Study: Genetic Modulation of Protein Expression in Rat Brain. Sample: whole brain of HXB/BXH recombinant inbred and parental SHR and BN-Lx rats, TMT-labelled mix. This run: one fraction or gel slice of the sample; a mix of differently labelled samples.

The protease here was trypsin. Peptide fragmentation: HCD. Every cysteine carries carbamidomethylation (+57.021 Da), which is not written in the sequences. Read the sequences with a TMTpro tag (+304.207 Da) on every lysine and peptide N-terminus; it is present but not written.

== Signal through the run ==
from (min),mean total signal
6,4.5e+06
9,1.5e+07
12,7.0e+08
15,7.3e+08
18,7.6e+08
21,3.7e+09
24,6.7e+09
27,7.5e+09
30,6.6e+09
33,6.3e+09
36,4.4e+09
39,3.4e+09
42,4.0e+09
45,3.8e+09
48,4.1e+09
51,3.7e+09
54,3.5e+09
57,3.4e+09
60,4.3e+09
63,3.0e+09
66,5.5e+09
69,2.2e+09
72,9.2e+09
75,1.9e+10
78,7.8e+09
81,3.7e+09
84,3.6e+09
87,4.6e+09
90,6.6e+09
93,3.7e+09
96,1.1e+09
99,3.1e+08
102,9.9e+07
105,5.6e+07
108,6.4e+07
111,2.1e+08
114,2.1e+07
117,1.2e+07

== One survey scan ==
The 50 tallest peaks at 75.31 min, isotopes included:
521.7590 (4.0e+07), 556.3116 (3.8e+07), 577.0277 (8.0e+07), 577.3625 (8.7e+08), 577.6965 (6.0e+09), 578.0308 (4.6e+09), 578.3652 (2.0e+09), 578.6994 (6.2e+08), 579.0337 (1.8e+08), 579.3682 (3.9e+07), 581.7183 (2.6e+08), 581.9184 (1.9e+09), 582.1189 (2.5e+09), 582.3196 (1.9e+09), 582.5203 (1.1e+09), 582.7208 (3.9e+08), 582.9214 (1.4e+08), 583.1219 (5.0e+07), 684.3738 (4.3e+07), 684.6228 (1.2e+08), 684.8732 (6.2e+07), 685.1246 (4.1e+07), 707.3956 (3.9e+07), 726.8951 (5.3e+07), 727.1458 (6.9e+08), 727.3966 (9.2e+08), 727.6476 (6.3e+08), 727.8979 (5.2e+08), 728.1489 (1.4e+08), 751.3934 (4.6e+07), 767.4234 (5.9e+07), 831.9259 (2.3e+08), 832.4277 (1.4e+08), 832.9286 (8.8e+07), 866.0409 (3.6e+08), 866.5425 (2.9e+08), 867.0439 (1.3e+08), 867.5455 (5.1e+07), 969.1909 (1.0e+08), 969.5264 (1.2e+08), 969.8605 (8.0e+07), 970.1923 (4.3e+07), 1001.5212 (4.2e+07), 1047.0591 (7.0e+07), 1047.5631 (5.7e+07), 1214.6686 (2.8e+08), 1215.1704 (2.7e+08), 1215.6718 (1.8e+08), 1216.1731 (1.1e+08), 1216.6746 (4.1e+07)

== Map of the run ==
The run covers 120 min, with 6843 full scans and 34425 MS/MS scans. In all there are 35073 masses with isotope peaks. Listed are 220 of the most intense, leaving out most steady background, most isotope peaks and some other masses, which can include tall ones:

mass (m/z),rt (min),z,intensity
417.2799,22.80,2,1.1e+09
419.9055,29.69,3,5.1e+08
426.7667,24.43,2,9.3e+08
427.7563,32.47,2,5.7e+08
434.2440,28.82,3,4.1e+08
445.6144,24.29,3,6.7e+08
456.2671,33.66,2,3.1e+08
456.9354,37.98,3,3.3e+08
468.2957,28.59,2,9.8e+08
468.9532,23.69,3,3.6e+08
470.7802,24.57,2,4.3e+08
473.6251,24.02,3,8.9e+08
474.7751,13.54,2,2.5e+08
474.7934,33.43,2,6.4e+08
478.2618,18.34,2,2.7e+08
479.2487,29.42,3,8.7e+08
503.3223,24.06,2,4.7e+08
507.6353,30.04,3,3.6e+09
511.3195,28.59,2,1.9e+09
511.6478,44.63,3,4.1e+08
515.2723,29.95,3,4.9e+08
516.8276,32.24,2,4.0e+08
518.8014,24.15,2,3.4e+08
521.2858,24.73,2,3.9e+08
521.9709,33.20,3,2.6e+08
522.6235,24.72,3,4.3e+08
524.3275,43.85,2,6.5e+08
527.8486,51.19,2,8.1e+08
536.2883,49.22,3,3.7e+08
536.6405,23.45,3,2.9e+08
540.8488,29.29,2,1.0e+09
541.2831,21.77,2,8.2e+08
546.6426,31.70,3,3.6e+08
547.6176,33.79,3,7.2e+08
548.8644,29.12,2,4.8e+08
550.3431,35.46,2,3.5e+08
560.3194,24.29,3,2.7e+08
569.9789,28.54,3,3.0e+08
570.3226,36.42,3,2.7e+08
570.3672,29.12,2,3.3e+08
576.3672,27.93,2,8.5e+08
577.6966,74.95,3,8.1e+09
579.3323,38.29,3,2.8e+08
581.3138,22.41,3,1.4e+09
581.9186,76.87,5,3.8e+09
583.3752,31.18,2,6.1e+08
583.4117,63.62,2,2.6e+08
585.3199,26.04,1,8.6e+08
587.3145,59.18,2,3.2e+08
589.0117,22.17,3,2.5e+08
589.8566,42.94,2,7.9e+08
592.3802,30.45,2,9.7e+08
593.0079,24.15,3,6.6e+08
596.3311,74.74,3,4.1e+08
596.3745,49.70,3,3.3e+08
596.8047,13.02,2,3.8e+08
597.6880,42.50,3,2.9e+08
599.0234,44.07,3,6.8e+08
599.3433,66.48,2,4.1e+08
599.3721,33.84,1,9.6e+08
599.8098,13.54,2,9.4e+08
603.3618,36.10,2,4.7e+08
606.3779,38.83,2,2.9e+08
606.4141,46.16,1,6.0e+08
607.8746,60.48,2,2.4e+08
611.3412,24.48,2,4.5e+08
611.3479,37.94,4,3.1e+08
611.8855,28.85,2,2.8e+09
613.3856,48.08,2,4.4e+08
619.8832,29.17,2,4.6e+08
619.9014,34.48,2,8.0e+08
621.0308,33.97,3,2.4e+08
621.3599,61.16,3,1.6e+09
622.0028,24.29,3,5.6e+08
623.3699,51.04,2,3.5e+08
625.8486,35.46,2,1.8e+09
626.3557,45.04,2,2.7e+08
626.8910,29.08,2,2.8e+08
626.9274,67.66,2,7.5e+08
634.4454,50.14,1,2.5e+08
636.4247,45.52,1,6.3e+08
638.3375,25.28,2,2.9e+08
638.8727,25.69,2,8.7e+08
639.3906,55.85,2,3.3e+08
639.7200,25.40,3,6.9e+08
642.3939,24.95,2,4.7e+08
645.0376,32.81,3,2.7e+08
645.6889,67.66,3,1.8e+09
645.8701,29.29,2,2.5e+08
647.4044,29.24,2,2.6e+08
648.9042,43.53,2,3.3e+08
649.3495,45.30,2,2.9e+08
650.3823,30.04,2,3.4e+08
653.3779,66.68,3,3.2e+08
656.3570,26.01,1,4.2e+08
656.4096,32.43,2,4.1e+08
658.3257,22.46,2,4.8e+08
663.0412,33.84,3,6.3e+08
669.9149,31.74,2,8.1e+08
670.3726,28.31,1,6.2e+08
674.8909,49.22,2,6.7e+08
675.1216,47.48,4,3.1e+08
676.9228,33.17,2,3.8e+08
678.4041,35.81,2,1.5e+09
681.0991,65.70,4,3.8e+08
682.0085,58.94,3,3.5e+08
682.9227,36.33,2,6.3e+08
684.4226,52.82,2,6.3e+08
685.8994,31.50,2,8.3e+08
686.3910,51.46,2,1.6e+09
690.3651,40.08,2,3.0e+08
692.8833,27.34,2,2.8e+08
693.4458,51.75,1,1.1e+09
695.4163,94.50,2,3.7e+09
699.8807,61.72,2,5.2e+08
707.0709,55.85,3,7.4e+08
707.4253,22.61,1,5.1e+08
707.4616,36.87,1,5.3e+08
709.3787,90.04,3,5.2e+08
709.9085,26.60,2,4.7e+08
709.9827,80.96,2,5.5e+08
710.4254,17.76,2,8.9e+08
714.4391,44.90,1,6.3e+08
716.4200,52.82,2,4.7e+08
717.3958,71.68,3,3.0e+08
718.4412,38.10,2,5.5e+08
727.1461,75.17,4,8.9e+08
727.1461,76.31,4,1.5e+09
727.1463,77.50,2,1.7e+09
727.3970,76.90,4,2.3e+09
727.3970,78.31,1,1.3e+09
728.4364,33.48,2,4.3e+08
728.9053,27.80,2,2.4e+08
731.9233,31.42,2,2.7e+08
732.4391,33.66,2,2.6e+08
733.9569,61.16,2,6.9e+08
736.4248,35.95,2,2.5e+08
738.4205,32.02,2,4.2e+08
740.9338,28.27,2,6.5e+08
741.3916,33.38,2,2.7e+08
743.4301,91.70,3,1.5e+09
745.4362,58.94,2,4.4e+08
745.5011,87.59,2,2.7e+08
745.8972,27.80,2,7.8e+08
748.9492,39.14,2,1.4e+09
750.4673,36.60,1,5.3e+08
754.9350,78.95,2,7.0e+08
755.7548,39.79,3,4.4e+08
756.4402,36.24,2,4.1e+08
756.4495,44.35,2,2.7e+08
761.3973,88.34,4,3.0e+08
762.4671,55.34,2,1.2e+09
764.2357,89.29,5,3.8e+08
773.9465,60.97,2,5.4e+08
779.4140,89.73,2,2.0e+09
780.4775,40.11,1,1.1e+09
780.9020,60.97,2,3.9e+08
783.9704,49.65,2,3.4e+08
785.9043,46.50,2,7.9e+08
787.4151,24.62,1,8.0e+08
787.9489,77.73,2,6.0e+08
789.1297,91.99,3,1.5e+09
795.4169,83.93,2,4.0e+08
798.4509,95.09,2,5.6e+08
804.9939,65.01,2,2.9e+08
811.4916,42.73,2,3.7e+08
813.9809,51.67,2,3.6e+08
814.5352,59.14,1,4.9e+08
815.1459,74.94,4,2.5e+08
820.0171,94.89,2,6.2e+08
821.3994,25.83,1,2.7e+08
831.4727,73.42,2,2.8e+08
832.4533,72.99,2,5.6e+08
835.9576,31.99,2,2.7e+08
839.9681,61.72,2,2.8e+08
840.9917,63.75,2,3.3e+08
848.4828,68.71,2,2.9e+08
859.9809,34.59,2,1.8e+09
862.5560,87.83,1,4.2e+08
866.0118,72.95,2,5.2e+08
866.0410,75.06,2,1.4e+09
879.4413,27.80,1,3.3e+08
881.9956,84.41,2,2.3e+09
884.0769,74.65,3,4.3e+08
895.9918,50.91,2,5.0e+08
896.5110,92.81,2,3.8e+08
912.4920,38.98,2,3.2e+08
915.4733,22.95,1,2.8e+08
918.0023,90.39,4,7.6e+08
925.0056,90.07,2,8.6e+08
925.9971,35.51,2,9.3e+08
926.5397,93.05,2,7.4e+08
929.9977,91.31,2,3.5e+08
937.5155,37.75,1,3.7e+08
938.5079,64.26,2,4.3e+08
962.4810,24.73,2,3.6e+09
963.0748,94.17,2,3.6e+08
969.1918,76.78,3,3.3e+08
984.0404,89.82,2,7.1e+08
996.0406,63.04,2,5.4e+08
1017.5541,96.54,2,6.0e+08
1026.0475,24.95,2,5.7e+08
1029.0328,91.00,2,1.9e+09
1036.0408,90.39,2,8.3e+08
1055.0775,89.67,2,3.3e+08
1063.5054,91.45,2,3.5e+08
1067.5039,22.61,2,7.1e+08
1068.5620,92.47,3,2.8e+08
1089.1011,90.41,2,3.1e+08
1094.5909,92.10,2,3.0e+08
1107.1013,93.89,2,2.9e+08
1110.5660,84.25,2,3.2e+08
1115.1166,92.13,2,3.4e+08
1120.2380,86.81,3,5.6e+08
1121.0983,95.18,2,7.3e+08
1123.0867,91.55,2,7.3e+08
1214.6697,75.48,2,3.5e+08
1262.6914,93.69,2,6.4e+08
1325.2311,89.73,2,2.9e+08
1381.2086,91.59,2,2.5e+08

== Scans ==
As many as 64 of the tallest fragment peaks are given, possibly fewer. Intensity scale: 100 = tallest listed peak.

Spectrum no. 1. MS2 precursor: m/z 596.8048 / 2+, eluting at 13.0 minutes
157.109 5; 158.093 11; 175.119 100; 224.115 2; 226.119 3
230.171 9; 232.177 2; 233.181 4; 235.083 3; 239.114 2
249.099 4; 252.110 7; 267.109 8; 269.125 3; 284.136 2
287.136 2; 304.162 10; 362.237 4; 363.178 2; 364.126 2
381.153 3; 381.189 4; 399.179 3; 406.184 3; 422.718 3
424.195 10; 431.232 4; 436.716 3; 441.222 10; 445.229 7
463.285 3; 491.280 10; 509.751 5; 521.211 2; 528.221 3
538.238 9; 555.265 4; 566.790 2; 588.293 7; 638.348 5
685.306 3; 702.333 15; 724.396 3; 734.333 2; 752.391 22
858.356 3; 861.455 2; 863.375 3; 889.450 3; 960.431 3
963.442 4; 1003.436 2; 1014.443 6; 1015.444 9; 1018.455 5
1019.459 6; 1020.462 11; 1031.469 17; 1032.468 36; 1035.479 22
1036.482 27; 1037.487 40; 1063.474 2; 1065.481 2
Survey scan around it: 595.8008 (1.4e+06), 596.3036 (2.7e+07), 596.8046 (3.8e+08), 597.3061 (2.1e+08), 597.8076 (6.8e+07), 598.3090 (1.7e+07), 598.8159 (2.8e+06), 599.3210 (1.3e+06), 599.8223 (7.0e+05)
Peak labels:
mz,ion
175.12,y(1)
304.16,y(2)
441.22,y(3)
555.27,y(4)
702.33,y(5)
362.24,b(1)
491.28,b(2)
638.35,b(3)
752.39,b(4)
889.45,b(5)
445.23,b(5)²⁺
509.75,b(6)²⁺
157.11,y(1)-H2O
158.09,y(1)-NH3
287.14,y(2)-NH3
424.20,y(3)-NH3
538.24,y(4)-NH3
685.31,y(5)-NH3
436.72,b(5)-NH3²⁺
463.29,a(2)
724.40,a(4)
861.46,a(5)
588.29,parent-NH3²⁺
224.12,internal-NH-CO
239.11,internal-HE-CO
249.10,internal-HE-H2O
252.11,internal-NH
267.11,internal-HE
381.15,internal-NHE
399.18,internal-FNH
528.22,internal-EFNH
Suggested sequence: GEFNHER
Assignment confidence: firm, 99%
Source protein: Sodium/potassium-transporting ATPase subunit beta-1 (Atp1b1, P07340)

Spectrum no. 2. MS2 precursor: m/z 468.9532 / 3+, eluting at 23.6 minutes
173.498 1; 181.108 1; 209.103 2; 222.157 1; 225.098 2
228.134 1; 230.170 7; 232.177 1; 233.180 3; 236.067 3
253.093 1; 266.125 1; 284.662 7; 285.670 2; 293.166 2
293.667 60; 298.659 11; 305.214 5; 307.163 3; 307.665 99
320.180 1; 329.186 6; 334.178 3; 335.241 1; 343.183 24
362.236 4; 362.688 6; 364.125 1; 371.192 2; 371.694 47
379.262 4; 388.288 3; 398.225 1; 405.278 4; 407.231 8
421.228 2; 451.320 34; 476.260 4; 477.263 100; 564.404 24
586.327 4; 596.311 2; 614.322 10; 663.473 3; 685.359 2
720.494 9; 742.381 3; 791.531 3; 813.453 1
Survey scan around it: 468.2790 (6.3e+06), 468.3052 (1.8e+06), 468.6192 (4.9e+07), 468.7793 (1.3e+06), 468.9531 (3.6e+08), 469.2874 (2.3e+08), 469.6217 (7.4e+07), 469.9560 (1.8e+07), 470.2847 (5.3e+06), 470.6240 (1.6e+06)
Peak labels:
mz,ion
451.32,y(1)
564.40,y(2)
663.47,y(3)
720.49,y(4)
791.53,y(5)
362.24,b(1)
477.26,b(2)
614.32,b(3)
307.67,b(3)²⁺
685.36,b(4)
343.18,b(4)²⁺
742.38,b(5)
371.69,b(5)²⁺
421.23,b(6)²⁺
596.31,b(3)-H2O
298.66,b(3)-H2O²⁺
334.18,b(4)-H2O²⁺
362.69,b(5)-H2O²⁺
586.33,a(3)
181.11,internal-HA-CO
209.10,internal-HA
225.10,internal-DH-CO
228.13,internal-AGV
253.09,internal-DH
266.13,internal-HAG
305.21,intact tag
Suggested sequence: GDHAGVLK
Assignment confidence: firm, 99%
Source protein: Fascin (Fscn1, P85845)

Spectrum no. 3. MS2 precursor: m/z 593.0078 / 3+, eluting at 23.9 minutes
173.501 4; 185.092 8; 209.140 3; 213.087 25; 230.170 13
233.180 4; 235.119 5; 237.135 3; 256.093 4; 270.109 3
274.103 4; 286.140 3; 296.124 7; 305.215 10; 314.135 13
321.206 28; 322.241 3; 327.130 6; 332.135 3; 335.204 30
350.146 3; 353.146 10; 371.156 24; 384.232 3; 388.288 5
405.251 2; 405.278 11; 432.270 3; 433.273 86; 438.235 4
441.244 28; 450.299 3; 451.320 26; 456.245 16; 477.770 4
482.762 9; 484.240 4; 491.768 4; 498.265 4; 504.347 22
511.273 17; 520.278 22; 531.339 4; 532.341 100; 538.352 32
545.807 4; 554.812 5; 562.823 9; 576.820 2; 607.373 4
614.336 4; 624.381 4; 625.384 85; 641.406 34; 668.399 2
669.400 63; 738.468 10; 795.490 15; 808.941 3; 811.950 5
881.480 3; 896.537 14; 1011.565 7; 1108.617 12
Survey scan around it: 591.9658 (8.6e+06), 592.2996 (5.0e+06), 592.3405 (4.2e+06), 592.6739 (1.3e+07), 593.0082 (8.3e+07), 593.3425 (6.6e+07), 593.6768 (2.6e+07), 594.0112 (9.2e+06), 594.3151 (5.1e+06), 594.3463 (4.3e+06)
Peak labels:
mz,ion
451.32,y(1)
538.35,y(2)
625.38,y(3)
738.47,y(4)
795.49,y(5)
896.54,y(6)
1011.57,y(7)
1108.62,y(8)
554.81,y(8)²⁺
433.27,b(1)
532.34,b(2)
669.40,b(3)
335.20,b(3)²⁺
881.48,b(5)
441.24,b(5)²⁺
491.77,b(6)²⁺
520.28,b(7)²⁺
576.82,b(8)²⁺
607.37,y(3)-H2O
545.81,y(8)-H2O²⁺
614.34,y(9)-H2O²⁺
482.76,b(6)-H2O²⁺
511.27,b(7)-H2O²⁺
405.28,a(1)
504.35,a(2)
641.41,a(3)
185.09,internal-PD-CO
209.14,internal-VH-CO
213.09,internal-PD
235.12,internal-HP
237.14,internal-VH
256.09,internal-DTG-H2O
274.10,internal-DTG
296.12,internal-PDT-H2O
314.14,internal-PDT
350.15,internal-HPD
371.16,internal-PDTG
484.24,internal-PDTGI
305.22,intact tag
Suggested sequence: QVHPDTGISSK
Assignment confidence: firm, 99%
Source protein: Core Histone H2A/H2B/H3 domain-containing protein (A0ABK0LRD2) (or a close relative)

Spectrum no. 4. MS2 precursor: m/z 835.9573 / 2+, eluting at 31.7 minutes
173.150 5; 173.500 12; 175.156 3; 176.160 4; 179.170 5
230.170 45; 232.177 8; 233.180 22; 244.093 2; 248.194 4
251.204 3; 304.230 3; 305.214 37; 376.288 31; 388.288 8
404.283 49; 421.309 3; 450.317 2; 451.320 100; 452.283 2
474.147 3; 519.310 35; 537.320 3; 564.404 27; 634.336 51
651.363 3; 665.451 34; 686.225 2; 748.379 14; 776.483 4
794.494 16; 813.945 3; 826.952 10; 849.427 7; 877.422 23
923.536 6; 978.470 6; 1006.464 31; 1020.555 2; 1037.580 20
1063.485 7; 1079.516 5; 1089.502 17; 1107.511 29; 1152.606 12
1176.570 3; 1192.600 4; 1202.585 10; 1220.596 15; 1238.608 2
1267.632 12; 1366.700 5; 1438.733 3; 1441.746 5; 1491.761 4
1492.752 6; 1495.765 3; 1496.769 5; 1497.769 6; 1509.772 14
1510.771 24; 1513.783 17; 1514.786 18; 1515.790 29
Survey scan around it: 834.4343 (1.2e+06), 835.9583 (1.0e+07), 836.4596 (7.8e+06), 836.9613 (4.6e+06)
Peak labels:
mz,ion
451.32,y(1)
564.40,y(2)
665.45,y(3)
794.49,y(4)
923.54,y(5)
1037.58,y(6)
1152.61,y(7)
1267.63,y(8)
404.28,b(1)
519.31,b(2)
634.34,b(3)
748.38,b(4)
877.42,b(5)
1006.46,b(6)
1107.51,b(7)
1220.60,b(8)
776.48,y(4)-H2O
1020.56,y(6)-NH3
1089.50,b(7)-H2O
1202.59,b(8)-H2O
376.29,a(1)
849.43,a(5)
978.47,a(6)
1079.52,a(7)
1192.60,a(8)
826.95,parent-H2O²⁺
244.09,internal-NE
474.15,internal-DDNE
305.21,intact tag
Suggested sequence: VDDNEETIK
Assignment confidence: firm, 99%
Source protein: Adenylate kinase isoenzyme 1 (Ak1, P39069)

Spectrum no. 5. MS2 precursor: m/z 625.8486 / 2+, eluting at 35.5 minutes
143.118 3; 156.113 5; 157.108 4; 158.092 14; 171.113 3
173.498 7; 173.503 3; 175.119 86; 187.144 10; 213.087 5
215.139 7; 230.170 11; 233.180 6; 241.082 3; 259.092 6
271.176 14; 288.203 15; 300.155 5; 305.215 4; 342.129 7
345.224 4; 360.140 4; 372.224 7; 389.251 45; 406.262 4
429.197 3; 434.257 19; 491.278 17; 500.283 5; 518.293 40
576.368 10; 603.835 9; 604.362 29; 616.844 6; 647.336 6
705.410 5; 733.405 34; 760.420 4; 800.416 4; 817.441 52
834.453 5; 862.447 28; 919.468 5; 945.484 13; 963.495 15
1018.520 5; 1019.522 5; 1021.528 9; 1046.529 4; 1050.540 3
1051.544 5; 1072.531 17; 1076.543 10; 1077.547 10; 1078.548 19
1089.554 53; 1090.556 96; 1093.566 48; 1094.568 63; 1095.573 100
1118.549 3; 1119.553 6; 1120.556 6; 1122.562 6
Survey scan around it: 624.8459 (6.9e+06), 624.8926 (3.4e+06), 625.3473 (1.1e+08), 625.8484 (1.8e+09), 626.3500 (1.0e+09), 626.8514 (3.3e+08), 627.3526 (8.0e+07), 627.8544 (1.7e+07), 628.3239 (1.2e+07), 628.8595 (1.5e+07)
Peak labels:
mz,ion
175.12,y(1)
288.20,y(2)
389.25,y(3)
518.29,y(4)
647.34,y(5)
760.42,y(6)
817.44,y(7)
434.26,b(1)
491.28,b(2)
604.36,b(3)
733.41,b(4)
862.45,b(5)
963.50,b(6)
157.11,y(1)-H2O
158.09,y(1)-NH3
271.18,y(2)-NH3
372.22,y(3)-NH3
500.28,y(4)-H2O
800.42,y(7)-NH3
945.48,b(6)-H2O
406.26,a(1)
576.37,a(3)
705.41,a(4)
834.45,a(5)
616.84,parent-H2O²⁺
143.12,internal-GL-CO
171.11,internal-GL
187.14,internal-TL-CO
215.14,internal-TL
241.08,internal-EE-H2O
259.09,internal-EE
300.16,internal-GLE
342.13,internal-EET-H2O
360.14,internal-EET
429.20,internal-GLEE
305.22,intact tag
Suggested sequence: EGLEETLR
Assignment confidence: firm, 99%
Source protein: Neurofilament light polypeptide (Nefl, P19527)

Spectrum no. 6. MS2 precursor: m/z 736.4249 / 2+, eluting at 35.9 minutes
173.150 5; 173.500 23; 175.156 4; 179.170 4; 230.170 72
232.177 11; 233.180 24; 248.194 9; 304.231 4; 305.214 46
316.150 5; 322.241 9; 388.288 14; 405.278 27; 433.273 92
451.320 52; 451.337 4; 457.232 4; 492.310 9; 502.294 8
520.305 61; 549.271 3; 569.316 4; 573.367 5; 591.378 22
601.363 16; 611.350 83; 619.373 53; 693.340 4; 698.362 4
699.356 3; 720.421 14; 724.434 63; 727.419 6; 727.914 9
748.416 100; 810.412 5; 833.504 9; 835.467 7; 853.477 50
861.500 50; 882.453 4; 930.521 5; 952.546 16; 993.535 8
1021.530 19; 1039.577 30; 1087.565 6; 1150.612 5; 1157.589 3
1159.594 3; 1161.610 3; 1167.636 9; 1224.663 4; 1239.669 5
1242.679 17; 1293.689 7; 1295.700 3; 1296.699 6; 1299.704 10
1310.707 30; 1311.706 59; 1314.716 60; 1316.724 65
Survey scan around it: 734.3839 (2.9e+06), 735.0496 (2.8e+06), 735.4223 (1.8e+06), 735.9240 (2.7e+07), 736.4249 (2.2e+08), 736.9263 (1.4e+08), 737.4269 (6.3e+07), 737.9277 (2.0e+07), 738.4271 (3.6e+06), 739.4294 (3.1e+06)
Peak labels:
mz,ion
451.32,y(1)
611.35,y(2)
724.43,y(3)
853.48,y(4)
952.55,y(5)
1039.58,y(6)
433.27,b(1)
520.31,b(2)
619.37,b(3)
748.42,b(4)
861.50,b(5)
1021.53,b(6)
835.47,y(4)-H2O
502.29,b(2)-H2O
601.36,b(3)-H2O
405.28,a(1)
492.31,a(2)
591.38,a(3)
720.42,a(4)
833.50,a(5)
993.54,a(6)
727.42,parent-H2O²⁺
727.91,parent-NH3²⁺
316.15,internal-SVE
305.21,intact tag
Suggested sequence: QSVELCK
Assignment confidence: firm, 99%
Source protein: Clathrin heavy chain 1 (Cltc, P11442)

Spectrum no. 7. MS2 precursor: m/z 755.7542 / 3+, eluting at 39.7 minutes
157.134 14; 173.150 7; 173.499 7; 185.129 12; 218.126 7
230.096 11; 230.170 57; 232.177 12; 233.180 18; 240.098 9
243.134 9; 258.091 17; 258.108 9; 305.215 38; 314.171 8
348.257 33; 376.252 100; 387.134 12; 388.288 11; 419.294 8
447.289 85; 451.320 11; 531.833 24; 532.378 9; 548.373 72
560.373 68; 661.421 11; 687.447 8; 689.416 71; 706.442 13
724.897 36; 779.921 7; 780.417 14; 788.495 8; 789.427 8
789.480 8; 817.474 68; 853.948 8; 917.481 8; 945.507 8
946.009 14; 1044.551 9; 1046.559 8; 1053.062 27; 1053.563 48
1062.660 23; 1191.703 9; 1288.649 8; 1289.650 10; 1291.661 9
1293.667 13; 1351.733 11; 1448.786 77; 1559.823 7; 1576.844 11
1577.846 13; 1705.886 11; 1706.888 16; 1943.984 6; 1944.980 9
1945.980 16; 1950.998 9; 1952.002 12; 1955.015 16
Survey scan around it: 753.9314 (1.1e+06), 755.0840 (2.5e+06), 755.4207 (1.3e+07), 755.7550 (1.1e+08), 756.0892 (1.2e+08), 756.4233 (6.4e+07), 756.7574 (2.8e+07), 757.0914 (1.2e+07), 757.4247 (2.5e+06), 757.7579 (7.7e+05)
Peak labels:
mz,ion
451.32,y(1)
548.37,y(2)
1062.66,y(7)
531.83,y(7)²⁺
1191.70,y(8)
1351.73,y(9)
1448.79,y(10)
724.90,y(10)²⁺
1576.84,y(11)
1705.89,y(12)
945.51,y(14)²⁺
376.25,b(1)
447.29,b(2)
560.37,b(3)
689.42,b(4)
817.47,b(5)
687.45,y(3)-NH3
788.50,y(4)-NH3
1559.82,y(11)-NH3
779.92,y(11)-H2O²⁺
780.42,y(11)-NH3²⁺
348.26,a(1)
419.29,a(2)
532.38,a(3)
661.42,a(4)
789.48,a(5)
157.13,internal-AL-CO
185.13,internal-AL
230.10,internal-PC-CO
240.10,internal-EQ-H2O
243.13,internal-LE
258.09,internal-PC
258.11,internal-EQ
314.17,internal-ALE
387.13,internal-PCE
305.22,intact tag
946.01,y(14)²⁺ M+1
1577.85,y(11) M+1
1706.89,y(12) M+1
Suggested sequence: AALEQPCEGSLTRPK
Assignment confidence: firm, 99%
Source protein: Complexin-2 (Cplx2, P84087)

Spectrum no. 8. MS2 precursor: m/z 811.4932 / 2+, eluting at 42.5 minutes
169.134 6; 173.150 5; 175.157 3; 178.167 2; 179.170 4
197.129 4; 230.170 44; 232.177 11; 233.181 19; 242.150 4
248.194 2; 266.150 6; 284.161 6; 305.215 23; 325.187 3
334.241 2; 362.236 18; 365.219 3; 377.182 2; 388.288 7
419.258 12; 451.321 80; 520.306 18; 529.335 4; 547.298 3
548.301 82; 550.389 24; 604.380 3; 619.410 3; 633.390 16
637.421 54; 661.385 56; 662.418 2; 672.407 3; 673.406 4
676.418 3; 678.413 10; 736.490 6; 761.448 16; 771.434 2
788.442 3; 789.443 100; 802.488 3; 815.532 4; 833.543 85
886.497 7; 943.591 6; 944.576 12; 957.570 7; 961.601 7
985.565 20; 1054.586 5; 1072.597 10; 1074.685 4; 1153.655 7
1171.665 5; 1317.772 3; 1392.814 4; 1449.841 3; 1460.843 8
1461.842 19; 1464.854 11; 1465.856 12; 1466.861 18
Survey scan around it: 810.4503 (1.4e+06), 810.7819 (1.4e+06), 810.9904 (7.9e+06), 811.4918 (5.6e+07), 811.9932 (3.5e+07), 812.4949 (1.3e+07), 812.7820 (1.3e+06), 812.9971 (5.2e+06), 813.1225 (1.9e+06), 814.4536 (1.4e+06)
Peak labels:
mz,ion
451.32,y(1)
550.39,y(2)
637.42,y(3)
736.49,y(4)
833.54,y(5)
961.60,y(6)
1074.69,y(7)
362.24,b(1)
419.26,b(2)
548.30,b(3)
661.39,b(4)
789.44,b(5)
886.50,b(6)
985.57,b(7)
1072.60,b(8)
1171.67,b(9)
619.41,y(3)-H2O
815.53,y(5)-H2O
943.59,y(6)-H2O
944.58,y(6)-NH3
529.34,y(7)-NH3²⁺
771.43,b(5)-H2O
1054.59,b(8)-H2O
1153.66,b(9)-H2O
334.24,a(1)
520.31,a(3)
633.39,a(4)
761.45,a(5)
957.57,a(7)
802.49,parent-H2O²⁺
169.13,internal-PV-CO
197.13,internal-PV
242.15,internal-IQ
266.15,internal-PVS-H2O
284.16,internal-PVS
325.19,internal-QPV
305.22,intact tag
Suggested sequence: GGEIQPVSVK
Assignment confidence: firm, 99%
Source protein: 10 kDa heat shock protein, mitochondrial (Hspe1, P26772)

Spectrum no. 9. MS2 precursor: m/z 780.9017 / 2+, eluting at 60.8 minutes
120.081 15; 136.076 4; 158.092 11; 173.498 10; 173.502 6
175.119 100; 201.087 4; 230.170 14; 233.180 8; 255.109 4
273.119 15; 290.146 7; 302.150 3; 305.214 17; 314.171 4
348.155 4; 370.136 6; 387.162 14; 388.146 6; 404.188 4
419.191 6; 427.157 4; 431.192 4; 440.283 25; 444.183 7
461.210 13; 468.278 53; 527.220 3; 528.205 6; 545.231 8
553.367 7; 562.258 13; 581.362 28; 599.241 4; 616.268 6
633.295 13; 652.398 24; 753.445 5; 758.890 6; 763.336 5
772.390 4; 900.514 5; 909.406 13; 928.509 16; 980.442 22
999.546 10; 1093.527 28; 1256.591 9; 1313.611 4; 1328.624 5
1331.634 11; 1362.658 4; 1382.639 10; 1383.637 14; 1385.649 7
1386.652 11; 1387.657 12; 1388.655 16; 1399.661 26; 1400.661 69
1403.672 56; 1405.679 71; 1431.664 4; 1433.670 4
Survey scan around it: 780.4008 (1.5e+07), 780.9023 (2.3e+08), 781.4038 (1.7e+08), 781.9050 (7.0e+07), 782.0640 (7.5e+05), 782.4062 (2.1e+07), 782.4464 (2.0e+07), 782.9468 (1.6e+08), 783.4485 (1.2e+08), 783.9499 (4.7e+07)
Peak labels:
mz,ion
175.12,y(1)
290.15,y(2)
404.19,y(3)
461.21,y(4)
562.26,y(5)
633.30,y(6)
909.41,y(8)
980.44,y(9)
1093.53,y(10)
468.28,b(1)
581.36,b(2)
652.40,b(3)
928.51,b(5)
999.55,b(6)
158.09,y(1)-NH3
273.12,y(2)-NH3
387.16,y(3)-NH3
444.18,y(4)-NH3
545.23,y(5)-NH3
616.27,y(6)-NH3
763.34,y(7)-NH3
440.28,a(1)
553.37,a(2)
900.51,a(5)
772.39,parent-NH3²⁺
201.09,internal-AE
314.17,internal-LAE
348.16,internal-AEF
388.15,internal-TGND
419.19,internal-AEFA
120.08,immonium F
136.08,immonium Y
305.21,intact tag
Suggested sequence: YLAEFATGNDR
Assignment confidence: firm, 99%
Source protein: 14-3-3 protein epsilon (Ywhae, P62260)

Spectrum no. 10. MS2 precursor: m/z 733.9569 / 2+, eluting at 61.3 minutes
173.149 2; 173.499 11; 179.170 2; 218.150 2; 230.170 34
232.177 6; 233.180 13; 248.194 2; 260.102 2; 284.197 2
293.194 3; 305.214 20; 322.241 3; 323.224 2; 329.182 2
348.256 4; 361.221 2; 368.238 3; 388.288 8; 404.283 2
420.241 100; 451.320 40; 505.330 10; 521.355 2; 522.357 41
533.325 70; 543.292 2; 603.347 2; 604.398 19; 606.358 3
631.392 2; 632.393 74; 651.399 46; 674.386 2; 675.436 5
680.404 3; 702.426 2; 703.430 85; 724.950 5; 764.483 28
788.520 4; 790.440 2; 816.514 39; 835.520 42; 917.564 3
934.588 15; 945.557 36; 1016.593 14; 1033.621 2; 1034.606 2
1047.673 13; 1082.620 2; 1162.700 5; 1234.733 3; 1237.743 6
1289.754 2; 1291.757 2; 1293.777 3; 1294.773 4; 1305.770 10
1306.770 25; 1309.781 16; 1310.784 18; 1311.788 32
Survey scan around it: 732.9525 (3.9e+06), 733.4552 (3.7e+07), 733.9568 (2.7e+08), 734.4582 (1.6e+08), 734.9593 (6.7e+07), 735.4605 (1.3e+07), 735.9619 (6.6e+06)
Peak labels:
mz,ion
451.32,y(1)
522.36,y(2)
651.40,y(3)
764.48,y(4)
835.52,y(5)
934.59,y(6)
1047.67,y(7)
420.24,b(1)
533.33,b(2)
632.39,b(3)
703.43,b(4)
816.51,b(5)
945.56,b(6)
1016.59,b(7)
917.56,y(6)-NH3
505.33,a(2)
604.40,a(3)
675.44,a(4)
788.52,a(5)
724.95,parent-H2O²⁺
284.20,internal-LVA
305.21,intact tag
Suggested sequence: DLVAIEAK
Assignment confidence: firm, 99%
Source protein: Spectrin beta chain (Sptbn1, A6JQC5)

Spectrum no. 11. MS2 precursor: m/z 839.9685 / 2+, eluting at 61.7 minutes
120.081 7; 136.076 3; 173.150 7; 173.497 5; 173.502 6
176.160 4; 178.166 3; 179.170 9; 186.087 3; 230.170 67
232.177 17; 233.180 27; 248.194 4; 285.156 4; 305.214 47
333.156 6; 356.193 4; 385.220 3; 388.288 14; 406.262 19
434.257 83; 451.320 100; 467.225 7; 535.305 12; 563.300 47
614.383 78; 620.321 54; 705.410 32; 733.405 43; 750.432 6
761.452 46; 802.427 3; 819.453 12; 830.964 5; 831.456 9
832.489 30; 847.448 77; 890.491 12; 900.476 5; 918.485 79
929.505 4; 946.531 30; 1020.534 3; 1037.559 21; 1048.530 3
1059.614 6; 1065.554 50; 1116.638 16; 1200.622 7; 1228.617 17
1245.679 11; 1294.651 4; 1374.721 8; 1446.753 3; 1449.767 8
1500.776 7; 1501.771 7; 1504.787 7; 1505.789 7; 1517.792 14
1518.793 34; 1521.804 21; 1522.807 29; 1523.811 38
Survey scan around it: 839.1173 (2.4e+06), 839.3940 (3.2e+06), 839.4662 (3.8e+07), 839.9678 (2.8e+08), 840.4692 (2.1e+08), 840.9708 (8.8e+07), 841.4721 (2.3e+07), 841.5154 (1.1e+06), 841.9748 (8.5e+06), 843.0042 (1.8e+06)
Peak labels:
mz,ion
451.32,y(1)
614.38,y(2)
761.45,y(3)
832.49,y(4)
946.53,y(5)
1059.61,y(6)
1116.64,y(7)
1245.68,y(8)
434.26,b(1)
563.30,b(2)
620.32,b(3)
733.41,b(4)
847.45,b(5)
918.49,b(6)
1065.55,b(7)
1228.62,b(8)
929.51,y(5)-NH3
900.48,b(6)-H2O
1048.53,b(7)-NH3
406.26,a(1)
535.31,a(2)
705.41,a(4)
819.45,a(5)
890.49,a(6)
1037.56,a(7)
1200.62,a(8)
830.96,parent-H2O²⁺
831.46,parent-NH3²⁺
186.09,internal-NA
285.16,internal-GLN
333.16,internal-NAF
356.19,internal-GLNA
120.08,immonium F
136.08,immonium Y
305.21,intact tag
Suggested sequence: EEGLNAFYK
Assignment confidence: firm, 99%
Source protein: Solute carrier family 25 member 3 (Slc25a3, P16036)

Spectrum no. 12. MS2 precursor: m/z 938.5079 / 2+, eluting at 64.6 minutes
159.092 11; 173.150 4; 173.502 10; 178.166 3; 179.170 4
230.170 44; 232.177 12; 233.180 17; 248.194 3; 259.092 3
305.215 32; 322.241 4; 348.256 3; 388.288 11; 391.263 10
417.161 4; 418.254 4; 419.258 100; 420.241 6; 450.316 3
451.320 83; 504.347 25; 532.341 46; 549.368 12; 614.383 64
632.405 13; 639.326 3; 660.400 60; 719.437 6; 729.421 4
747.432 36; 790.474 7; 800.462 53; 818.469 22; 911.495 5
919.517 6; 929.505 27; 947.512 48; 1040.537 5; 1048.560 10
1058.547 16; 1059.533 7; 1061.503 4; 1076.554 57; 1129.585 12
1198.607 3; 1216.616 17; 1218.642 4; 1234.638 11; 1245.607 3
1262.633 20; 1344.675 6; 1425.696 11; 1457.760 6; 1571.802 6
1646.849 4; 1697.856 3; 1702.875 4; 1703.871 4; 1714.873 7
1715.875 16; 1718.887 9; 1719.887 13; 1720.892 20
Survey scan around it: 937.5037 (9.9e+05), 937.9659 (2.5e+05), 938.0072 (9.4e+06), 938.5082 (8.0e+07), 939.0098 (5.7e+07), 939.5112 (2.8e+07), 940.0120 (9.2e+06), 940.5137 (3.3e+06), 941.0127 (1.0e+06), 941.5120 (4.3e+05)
Peak labels:
mz,ion
451.32,y(1)
614.38,y(2)
800.46,y(3)
929.51,y(4)
1058.55,y(5)
1129.59,y(6)
1216.62,y(7)
1344.68,y(8)
1457.76,y(9)
419.26,b(1)
532.34,b(2)
660.40,b(3)
747.43,b(4)
818.47,b(5)
947.51,b(6)
1076.55,b(7)
1262.63,b(8)
1425.70,b(9)
911.50,y(4)-H2O
1040.54,y(5)-H2O
1198.61,y(7)-H2O
729.42,b(4)-H2O
1059.53,b(7)-NH3
1245.61,b(8)-NH3
391.26,a(1)
504.35,a(2)
632.41,a(3)
719.44,a(4)
790.47,a(5)
919.52,a(6)
1048.56,a(7)
1234.64,a(8)
259.09,internal-EE
417.16,internal-SAEE
159.09,immonium W
305.22,intact tag
Suggested sequence: NLQSAEEWYK
Assignment confidence: firm, 99%
Source protein: Alpha-internexin (Ina, P23565)

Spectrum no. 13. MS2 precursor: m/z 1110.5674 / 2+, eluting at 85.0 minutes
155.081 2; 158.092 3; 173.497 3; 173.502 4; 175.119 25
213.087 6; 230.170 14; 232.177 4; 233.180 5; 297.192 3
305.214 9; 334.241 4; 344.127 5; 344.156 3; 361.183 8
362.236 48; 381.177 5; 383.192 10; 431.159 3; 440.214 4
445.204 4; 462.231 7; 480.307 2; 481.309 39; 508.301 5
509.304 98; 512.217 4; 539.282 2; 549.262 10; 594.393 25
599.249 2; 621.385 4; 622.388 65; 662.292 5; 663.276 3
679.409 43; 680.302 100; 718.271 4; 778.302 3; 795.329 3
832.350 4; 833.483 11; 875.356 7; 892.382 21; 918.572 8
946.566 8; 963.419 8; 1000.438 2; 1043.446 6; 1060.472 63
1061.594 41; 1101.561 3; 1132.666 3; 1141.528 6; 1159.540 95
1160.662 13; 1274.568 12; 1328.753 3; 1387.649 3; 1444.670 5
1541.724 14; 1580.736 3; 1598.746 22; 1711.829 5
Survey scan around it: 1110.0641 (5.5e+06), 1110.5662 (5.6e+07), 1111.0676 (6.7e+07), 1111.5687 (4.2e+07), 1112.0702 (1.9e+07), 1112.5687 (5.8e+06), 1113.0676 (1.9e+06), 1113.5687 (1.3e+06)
Peak labels:
mz,ion
175.12,y(1)
361.18,y(3)
462.23,y(4)
549.26,y(5)
680.30,y(6)
795.33,y(7)
892.38,y(8)
963.42,y(9)
1060.47,y(10)
1159.54,y(11)
1274.57,y(12)
1387.65,y(13)
1444.67,y(14)
1541.72,y(15)
1598.75,y(16)
1711.83,y(17)
362.24,b(1)
509.30,b(2)
622.39,b(3)
679.41,b(4)
833.48,b(6)
946.57,b(7)
1061.59,b(8)
1160.66,b(9)
1328.75,b(11)
158.09,y(1)-NH3
344.16,y(3)-NH3
445.20,y(4)-NH3
662.29,y(6)-H2O
663.28,y(6)-NH3
778.30,y(7)-NH3
875.36,y(8)-NH3
1043.45,y(10)-NH3
1141.53,y(11)-H2O
1580.74,y(16)-H2O
334.24,a(1)
481.31,a(2)
594.39,a(3)
918.57,a(7)
1132.67,a(9)
1101.56,parent-H2O²⁺
155.08,internal-GP
213.09,internal-PD
344.13,internal-PDM
381.18,internal-PAPD
383.19,internal-PGID
431.16,internal-PDMS
512.22,internal-PAPDM
599.25,internal-PAPDMS
305.21,intact tag
Suggested sequence: GFIGPGIDVPAPDMSTGER
Assignment confidence: firm, 99%
Source protein: Glutamate dehydrogenase 1, mitochondrial (Glud1, P10860)

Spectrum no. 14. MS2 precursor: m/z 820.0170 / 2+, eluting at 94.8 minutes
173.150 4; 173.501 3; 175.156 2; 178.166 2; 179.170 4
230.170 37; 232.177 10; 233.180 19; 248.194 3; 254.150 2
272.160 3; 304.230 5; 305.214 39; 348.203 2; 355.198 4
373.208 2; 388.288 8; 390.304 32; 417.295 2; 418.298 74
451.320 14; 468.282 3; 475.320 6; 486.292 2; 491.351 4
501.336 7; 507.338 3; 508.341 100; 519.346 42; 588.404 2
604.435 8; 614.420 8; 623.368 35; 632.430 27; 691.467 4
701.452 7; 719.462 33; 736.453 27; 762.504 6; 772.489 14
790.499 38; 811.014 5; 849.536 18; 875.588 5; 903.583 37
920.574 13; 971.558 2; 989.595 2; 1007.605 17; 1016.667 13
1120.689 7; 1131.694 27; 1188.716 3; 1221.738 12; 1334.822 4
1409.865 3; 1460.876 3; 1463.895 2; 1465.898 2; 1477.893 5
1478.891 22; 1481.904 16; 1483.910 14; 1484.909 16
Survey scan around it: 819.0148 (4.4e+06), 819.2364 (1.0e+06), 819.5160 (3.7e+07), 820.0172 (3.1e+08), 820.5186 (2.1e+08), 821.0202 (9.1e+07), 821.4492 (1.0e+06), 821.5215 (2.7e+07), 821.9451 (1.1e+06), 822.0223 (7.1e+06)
Peak labels:
mz,ion
451.32,y(1)
508.34,y(2)
623.37,y(3)
736.45,y(4)
849.54,y(5)
920.57,y(6)
1007.61,y(7)
1120.69,y(8)
1221.74,y(9)
418.30,b(1)
519.35,b(2)
632.43,b(3)
719.46,b(4)
790.50,b(5)
903.58,b(6)
1016.67,b(7)
1131.69,b(8)
1188.72,b(9)
989.60,y(7)-H2O
501.34,b(2)-H2O
614.42,b(3)-H2O
701.45,b(4)-H2O
772.49,b(5)-H2O
390.30,a(1)
491.35,a(2)
604.44,a(3)
691.47,a(4)
762.50,a(5)
875.59,a(6)
811.01,parent-H2O²⁺
254.15,internal-LSA-H2O
272.16,internal-LSA
373.21,internal-TLSA
305.21,intact tag
Suggested sequence: LTLSALLDGK
Assignment confidence: firm, 99%
Source protein: Non-selective voltage-gated ion channel VDAC1 (Vdac1, Q9Z2L0)

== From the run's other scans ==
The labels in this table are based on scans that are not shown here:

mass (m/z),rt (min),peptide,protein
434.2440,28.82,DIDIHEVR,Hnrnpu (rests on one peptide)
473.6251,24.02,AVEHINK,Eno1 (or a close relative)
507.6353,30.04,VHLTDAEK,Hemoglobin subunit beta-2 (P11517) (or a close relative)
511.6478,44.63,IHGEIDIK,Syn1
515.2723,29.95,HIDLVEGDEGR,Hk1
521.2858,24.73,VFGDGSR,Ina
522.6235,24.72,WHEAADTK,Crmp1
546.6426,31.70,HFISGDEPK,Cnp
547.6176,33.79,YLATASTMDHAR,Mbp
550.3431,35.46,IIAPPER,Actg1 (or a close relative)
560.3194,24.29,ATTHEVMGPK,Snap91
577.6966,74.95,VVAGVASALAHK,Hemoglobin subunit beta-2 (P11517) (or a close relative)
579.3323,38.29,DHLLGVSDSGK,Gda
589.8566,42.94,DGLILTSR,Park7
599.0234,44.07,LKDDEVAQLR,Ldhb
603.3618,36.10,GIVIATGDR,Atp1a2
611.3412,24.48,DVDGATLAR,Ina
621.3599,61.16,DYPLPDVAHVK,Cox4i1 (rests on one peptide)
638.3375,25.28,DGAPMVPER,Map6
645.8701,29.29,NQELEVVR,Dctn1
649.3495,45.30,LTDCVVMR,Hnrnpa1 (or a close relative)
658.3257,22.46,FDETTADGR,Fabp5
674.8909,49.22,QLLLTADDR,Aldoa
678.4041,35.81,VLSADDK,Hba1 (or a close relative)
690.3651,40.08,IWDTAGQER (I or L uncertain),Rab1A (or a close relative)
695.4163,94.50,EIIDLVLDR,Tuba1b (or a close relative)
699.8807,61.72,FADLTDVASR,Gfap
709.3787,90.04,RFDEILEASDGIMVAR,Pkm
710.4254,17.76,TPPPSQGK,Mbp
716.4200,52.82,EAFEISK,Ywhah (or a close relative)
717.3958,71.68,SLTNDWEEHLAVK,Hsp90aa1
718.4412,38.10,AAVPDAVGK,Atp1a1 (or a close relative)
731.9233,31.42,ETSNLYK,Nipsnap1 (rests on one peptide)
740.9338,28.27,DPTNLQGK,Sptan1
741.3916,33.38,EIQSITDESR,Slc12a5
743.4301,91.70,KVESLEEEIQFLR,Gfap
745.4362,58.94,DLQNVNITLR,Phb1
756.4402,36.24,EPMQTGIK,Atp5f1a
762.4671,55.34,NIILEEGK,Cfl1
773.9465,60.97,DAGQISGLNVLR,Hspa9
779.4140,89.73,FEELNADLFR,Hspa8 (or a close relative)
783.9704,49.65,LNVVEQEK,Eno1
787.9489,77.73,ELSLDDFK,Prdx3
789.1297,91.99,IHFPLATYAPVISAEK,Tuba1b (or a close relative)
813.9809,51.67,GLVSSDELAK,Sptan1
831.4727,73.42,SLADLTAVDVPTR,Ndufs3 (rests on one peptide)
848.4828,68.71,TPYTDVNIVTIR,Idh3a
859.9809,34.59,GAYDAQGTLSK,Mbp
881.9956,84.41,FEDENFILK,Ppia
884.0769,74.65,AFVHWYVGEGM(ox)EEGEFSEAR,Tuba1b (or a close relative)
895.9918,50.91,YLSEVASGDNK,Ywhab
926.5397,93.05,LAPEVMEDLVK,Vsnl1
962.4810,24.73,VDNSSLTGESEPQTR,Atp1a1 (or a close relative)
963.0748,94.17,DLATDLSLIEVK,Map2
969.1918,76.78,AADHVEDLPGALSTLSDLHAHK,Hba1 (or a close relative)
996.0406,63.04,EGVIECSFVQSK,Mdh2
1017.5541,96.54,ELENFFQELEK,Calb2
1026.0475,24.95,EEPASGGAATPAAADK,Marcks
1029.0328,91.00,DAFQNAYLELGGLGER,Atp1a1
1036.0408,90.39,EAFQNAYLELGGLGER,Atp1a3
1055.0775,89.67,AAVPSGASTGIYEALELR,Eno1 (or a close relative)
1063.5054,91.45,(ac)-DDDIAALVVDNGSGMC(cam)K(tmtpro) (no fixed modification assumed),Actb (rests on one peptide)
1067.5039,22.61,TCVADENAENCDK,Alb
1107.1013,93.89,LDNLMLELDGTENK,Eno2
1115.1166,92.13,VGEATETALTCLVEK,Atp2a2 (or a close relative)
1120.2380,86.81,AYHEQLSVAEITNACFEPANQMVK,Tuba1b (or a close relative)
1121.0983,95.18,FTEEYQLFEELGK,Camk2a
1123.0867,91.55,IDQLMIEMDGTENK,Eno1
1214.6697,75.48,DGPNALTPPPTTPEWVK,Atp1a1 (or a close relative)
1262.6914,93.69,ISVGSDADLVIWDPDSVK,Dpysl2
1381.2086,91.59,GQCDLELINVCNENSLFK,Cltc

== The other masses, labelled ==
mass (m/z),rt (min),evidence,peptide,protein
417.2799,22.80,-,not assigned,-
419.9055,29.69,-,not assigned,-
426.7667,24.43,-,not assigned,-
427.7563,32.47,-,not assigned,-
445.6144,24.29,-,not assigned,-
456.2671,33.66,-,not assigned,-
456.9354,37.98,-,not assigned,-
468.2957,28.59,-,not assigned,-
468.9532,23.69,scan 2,GDHAGVLK,Fscn1
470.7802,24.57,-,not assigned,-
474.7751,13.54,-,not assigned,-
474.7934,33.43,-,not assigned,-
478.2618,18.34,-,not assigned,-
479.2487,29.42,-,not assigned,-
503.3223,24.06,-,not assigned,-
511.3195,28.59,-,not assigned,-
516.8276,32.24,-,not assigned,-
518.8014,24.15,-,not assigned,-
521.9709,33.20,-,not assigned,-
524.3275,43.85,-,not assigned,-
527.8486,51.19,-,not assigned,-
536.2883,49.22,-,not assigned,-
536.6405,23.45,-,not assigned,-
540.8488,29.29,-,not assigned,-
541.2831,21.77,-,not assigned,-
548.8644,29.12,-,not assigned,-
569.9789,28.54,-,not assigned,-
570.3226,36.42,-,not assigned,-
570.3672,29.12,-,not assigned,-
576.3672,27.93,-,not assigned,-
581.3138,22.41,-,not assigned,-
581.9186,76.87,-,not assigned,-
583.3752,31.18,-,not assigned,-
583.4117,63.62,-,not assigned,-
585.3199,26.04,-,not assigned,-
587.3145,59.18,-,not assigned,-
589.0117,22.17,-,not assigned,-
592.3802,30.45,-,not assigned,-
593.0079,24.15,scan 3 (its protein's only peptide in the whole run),QVHPDTGISSK,Core Histone H2A/H2B/H3 domain-containing protein (A0ABK0LRD2) (or a close relative) (rests on one peptide)
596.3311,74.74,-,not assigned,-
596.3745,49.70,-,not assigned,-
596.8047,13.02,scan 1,GEFNHER,Atp1b1
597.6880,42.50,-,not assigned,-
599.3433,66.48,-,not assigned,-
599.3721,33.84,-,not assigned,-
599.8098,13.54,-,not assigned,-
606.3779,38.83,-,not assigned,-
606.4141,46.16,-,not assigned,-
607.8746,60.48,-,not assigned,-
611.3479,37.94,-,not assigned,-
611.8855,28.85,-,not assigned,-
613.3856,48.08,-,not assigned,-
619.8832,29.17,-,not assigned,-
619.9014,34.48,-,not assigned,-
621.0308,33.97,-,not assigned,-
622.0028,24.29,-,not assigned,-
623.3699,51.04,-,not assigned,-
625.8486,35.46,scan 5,EGLEETLR,Nefl
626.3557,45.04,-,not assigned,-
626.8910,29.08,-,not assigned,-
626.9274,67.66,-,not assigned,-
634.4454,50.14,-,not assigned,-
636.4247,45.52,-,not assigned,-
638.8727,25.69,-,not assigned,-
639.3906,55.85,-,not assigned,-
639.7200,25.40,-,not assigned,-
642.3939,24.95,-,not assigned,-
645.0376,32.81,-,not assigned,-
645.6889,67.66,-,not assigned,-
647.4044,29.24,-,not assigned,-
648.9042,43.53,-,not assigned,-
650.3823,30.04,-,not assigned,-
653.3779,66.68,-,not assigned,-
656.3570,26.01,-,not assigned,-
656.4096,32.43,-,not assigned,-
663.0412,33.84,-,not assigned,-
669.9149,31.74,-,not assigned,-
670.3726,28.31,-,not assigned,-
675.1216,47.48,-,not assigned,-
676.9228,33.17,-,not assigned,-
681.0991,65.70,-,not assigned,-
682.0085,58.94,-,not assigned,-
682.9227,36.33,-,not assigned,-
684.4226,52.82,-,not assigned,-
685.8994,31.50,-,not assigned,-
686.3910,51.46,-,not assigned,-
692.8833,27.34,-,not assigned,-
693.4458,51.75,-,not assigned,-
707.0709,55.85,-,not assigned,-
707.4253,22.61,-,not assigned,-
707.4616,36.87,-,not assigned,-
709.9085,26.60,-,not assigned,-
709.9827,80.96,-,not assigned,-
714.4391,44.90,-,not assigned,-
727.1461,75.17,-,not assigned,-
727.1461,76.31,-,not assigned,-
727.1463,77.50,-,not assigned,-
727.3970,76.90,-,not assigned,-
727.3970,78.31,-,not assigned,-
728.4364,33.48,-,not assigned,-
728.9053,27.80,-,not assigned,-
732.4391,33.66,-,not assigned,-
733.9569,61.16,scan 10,DLVAIEAK,Sptbn1
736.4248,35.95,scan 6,QSVELCK,Cltc
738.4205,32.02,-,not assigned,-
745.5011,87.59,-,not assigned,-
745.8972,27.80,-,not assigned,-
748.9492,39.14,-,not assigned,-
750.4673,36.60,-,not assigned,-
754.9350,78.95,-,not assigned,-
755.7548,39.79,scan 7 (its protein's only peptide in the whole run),AALEQPCEGSLTRPK,Cplx2 (rests on one peptide)
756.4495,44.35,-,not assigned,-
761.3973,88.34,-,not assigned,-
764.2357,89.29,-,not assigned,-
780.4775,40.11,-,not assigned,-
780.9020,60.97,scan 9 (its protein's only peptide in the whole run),YLAEFATGNDR,Ywhae (rests on one peptide)
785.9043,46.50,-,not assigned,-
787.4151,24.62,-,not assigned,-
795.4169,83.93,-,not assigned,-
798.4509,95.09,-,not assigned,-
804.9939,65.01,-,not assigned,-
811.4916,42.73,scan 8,GGEIQPVSVK,Hspe1
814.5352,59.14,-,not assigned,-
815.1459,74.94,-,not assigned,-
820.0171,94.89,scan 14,LTLSALLDGK,Vdac1
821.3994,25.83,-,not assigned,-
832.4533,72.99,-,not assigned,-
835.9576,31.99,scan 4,VDDNEETIK,Ak1
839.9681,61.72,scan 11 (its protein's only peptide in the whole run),EEGLNAFYK,Slc25a3 (rests on one peptide)
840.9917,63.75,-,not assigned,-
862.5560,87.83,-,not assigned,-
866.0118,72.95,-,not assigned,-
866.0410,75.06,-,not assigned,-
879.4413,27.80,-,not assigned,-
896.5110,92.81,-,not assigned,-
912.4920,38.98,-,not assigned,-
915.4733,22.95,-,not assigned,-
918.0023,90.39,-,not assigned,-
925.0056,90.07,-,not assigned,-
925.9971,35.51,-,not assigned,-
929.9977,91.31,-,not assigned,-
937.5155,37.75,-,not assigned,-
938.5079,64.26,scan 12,NLQSAEEWYK,Ina
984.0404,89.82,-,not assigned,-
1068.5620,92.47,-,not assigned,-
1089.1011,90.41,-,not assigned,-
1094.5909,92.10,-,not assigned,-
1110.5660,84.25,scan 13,GFIGPGIDVPAPDMSTGER,Glud1
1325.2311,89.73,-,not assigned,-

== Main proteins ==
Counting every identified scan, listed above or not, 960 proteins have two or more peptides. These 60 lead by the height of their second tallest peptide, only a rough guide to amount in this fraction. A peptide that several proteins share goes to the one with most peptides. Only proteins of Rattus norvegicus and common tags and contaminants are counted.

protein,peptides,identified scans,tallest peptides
Hemoglobin subunit beta-2 (P11517) (or a close relative),5,61,8.1e+09 3.6e+09 1.1e+08
"Sodium/potassium-transporting ATPase subunit alpha-1 (Atp1a1, P06685)",15,63,3.6e+09 1.9e+09 7.0e+08
"Tubulin alpha-1B chain (Tuba1b, Q6P9V9) (or a close relative)",9,212,3.7e+09 1.5e+09 5.6e+08
"Myelin basic protein (Mbp, P02688)",5,42,1.8e+09 8.9e+08 7.2e+08
"Alpha-enolase (Eno1, P04764)",5,31,8.9e+08 7.3e+08 3.4e+08
"Dihydropyrimidinase-related protein 2 (Dpysl2, P47942)",6,70,1.7e+09 6.4e+08 4.1e+08
"Glial fibrillary acidic protein (Gfap, P47819)",8,25,1.5e+09 5.2e+08 1.5e+08
"Spectrin alpha chain, non-erythrocytic 1 (Sptan1, P16086)",23,56,6.5e+08 4.5e+08 3.6e+08
"Alpha-internexin (Ina, P23565)",9,24,4.5e+08 4.3e+08 3.9e+08
"Hemoglobin subunit alpha-1/2 (Hba1, P01946)",4,50,1.5e+09 3.3e+08 6.5e+07
"Pyruvate kinase PKM (Pkm, P11980)",3,35,5.2e+08 2.5e+08 1.5e+07
"Clathrin heavy chain 1 (Cltc, P11442)",7,19,2.5e+08 2.5e+08 1.9e+08
"L-lactate dehydrogenase B chain (Ldhb, P42123)",4,13,6.8e+08 2.3e+08 1.9e+08
"14-3-3 protein eta (Ywhah, P68511)",5,18,4.7e+08 2.2e+08 1.6e+08
"ATP synthase F(1) complex catalytic subunit beta, mitochondrial (Atp5f1b, P10719)",7,45,3.8e+09 2.1e+08 1.2e+08
"Aconitate hydratase, mitochondrial (Aco2, Q9ER34)",9,39,2.4e+08 2.0e+08 1.8e+08
"Calcium/calmodulin-dependent protein kinase type II subunit alpha (Camk2a, P11275)",3,14,7.3e+08 2.0e+08 6.0e+06
"Myristoylated alanine-rich C-kinase substrate (Marcks, P30009)",3,10,5.7e+08 2.0e+08 4.0e+06
"Sarcoplasmic/endoplasmic reticulum calcium ATPase 2 (Atp2a2, P11507)",8,26,3.4e+08 1.9e+08 1.6e+08
"Heterogeneous nuclear ribonucleoprotein A1 (Hnrnpa1, P04256)",3,20,2.9e+08 1.9e+08 6.1e+06
"Transitional endoplasmic reticulum ATPase (Vcp, P46462)",5,13,2.0e+08 1.8e+08 1.6e+08
"Guanine deaminase (Gda, Q9WTT6)",3,9,2.8e+08 1.7e+08 1.2e+08
"Synapsin-1 (Syn1, P09951)",6,37,4.1e+08 1.6e+08 5.6e+07
"Microtubule-associated protein 6 (Map6, Q63560)",9,28,2.9e+08 1.6e+08 4.6e+07
"Fructose-bisphosphate aldolase A (Aldoa, P05065)",6,26,6.7e+08 1.6e+08 1.3e+08
"Phosphoglycerate kinase 1 (Pgk1, P16617)",4,22,2.4e+08 1.6e+08 7.0e+06
"Malate dehydrogenase, mitochondrial (Mdh2, P04636)",7,34,5.4e+08 1.5e+08 1.5e+08
"Fatty acid-binding protein 5 (Fabp5, P55053)",3,8,4.8e+08 1.4e+08 5.9e+06
"Succinate--CoA ligase [ADP-forming] subunit beta, mitochondrial (Sucla2, A0A8I6A1U8)",4,6,1.4e+08 1.4e+08 4.9e+07
"Neurotrimin (Ntm, Q62718)",3,6,2.3e+08 1.4e+08 5.3e+06
"Spectrin beta chain (Sptbn1, A6JQC5)",20,57,6.9e+08 1.3e+08 1.1e+08
"Sodium/potassium-transporting ATPase subunit alpha-2 (Atp1a2, P06686)",5,15,4.7e+08 1.3e+08 3.4e+07
"Malate dehydrogenase, cytoplasmic (Mdh1, O88989)",6,12,1.4e+08 1.3e+08 3.5e+07
"Carbonic anhydrase 2 (Ca2, P27139)",4,12,1.7e+08 1.3e+08 6.6e+07
"Gamma-enolase (Eno2, P07323)",3,13,2.9e+08 1.2e+08 0
"NADH dehydrogenase [ubiquinone] 1 beta subcomplex subunit 5, mitochondrial (Ndufb5, D4A565)",3,8,1.8e+08 1.2e+08 1.1e+07
"Amino acid transporter heavy chain SLC3A2 (Slc3a2, Q794F9)",2,6,2.3e+08 1.2e+08
"Hexokinase-1 (Hk1, P05708)",10,48,4.9e+08 1.1e+08 9.8e+07
"Microtubule-associated protein 2 (Map2, P15146)",13,25,3.6e+08 1.1e+08 9.1e+07
"Ras-related protein Rab-1A (Rab1A, Q6NYB7)",7,19,3.0e+08 1.1e+08 2.1e+07
"Microtubule-associated protein 1A (Map1a, P34926)",12,45,1.0e+08 1.0e+08 6.3e+07
"2',3'-cyclic-nucleotide 3'-phosphodiesterase (Cnp, P13233)",4,9,3.6e+08 1.0e+08 2.9e+07
"Clathrin coat assembly protein AP180 (Snap91, Q05140)",4,9,2.7e+08 9.4e+07 7.1e+07
"Dynamin-1 (Dnm1, P21575)",6,32,2.4e+08 9.3e+07 8.6e+07
"Cytochrome b-c1 complex subunit 2, mitochondrial (Uqcrc2, P32551)",2,12,2.1e+08 9.0e+07
"Albumin (Alb, P02770)",5,18,7.1e+08 8.7e+07 3.5e+07
"Neural cell adhesion molecule 1 (Ncam1, P13596)",5,18,1.3e+08 8.5e+07 5.7e+07
"Neurofascin (Nfasc, P97685)",4,8,8.5e+07 8.4e+07 3.6e+07
"Stress-induced-phosphoprotein 1 (Stip1, O35814)",5,15,1.9e+08 8.3e+07 3.1e+07
"Mitogen-activated protein kinase 1 (Mapk1, P63086)",3,14,1.5e+08 8.3e+07 0
"Isocitrate dehydrogenase [NAD] subunit alpha, mitochondrial (Idh3a, Q99NA5)",3,13,2.9e+08 8.2e+07 3.5e+07
"Glycogen phosphorylase, brain form (Pygb, P53534)",6,15,1.9e+08 8.1e+07 3.9e+07
"T-complex protein 1 subunit gamma (Cct3, Q6P502)",4,11,2.3e+08 8.1e+07 9.5e+06
"Neuromodulin (Gap43, P07936)",4,6,1.3e+08 8.1e+07 6.5e+07
"Succinate dehydrogenase [ubiquinone] flavoprotein subunit, mitochondrial (Sdha, Q920L2)",4,10,1.5e+08 8.0e+07 4.4e+06
"Calcium/calmodulin-dependent protein kinase type II subunit delta (Camk2d, P15791)",3,6,1.5e+08 8.0e+07 1.5e+07
"Glutaminase kidney isoform, mitochondrial (Gls, P13264)",4,9,1.1e+08 7.9e+07 1.5e+06
"Synaptojanin-1 (Synj1, Q62910)",4,10,1.7e+08 7.8e+07 1.1e+07
"Tropomyosin alpha-4 chain (Tpm4, P09495)",2,6,1.6e+08 7.8e+07
"Plasma membrane calcium-transporting ATPase 3 (Atp2b3, Q64568)",3,6,2.1e+08 7.7e+07 8.0e+06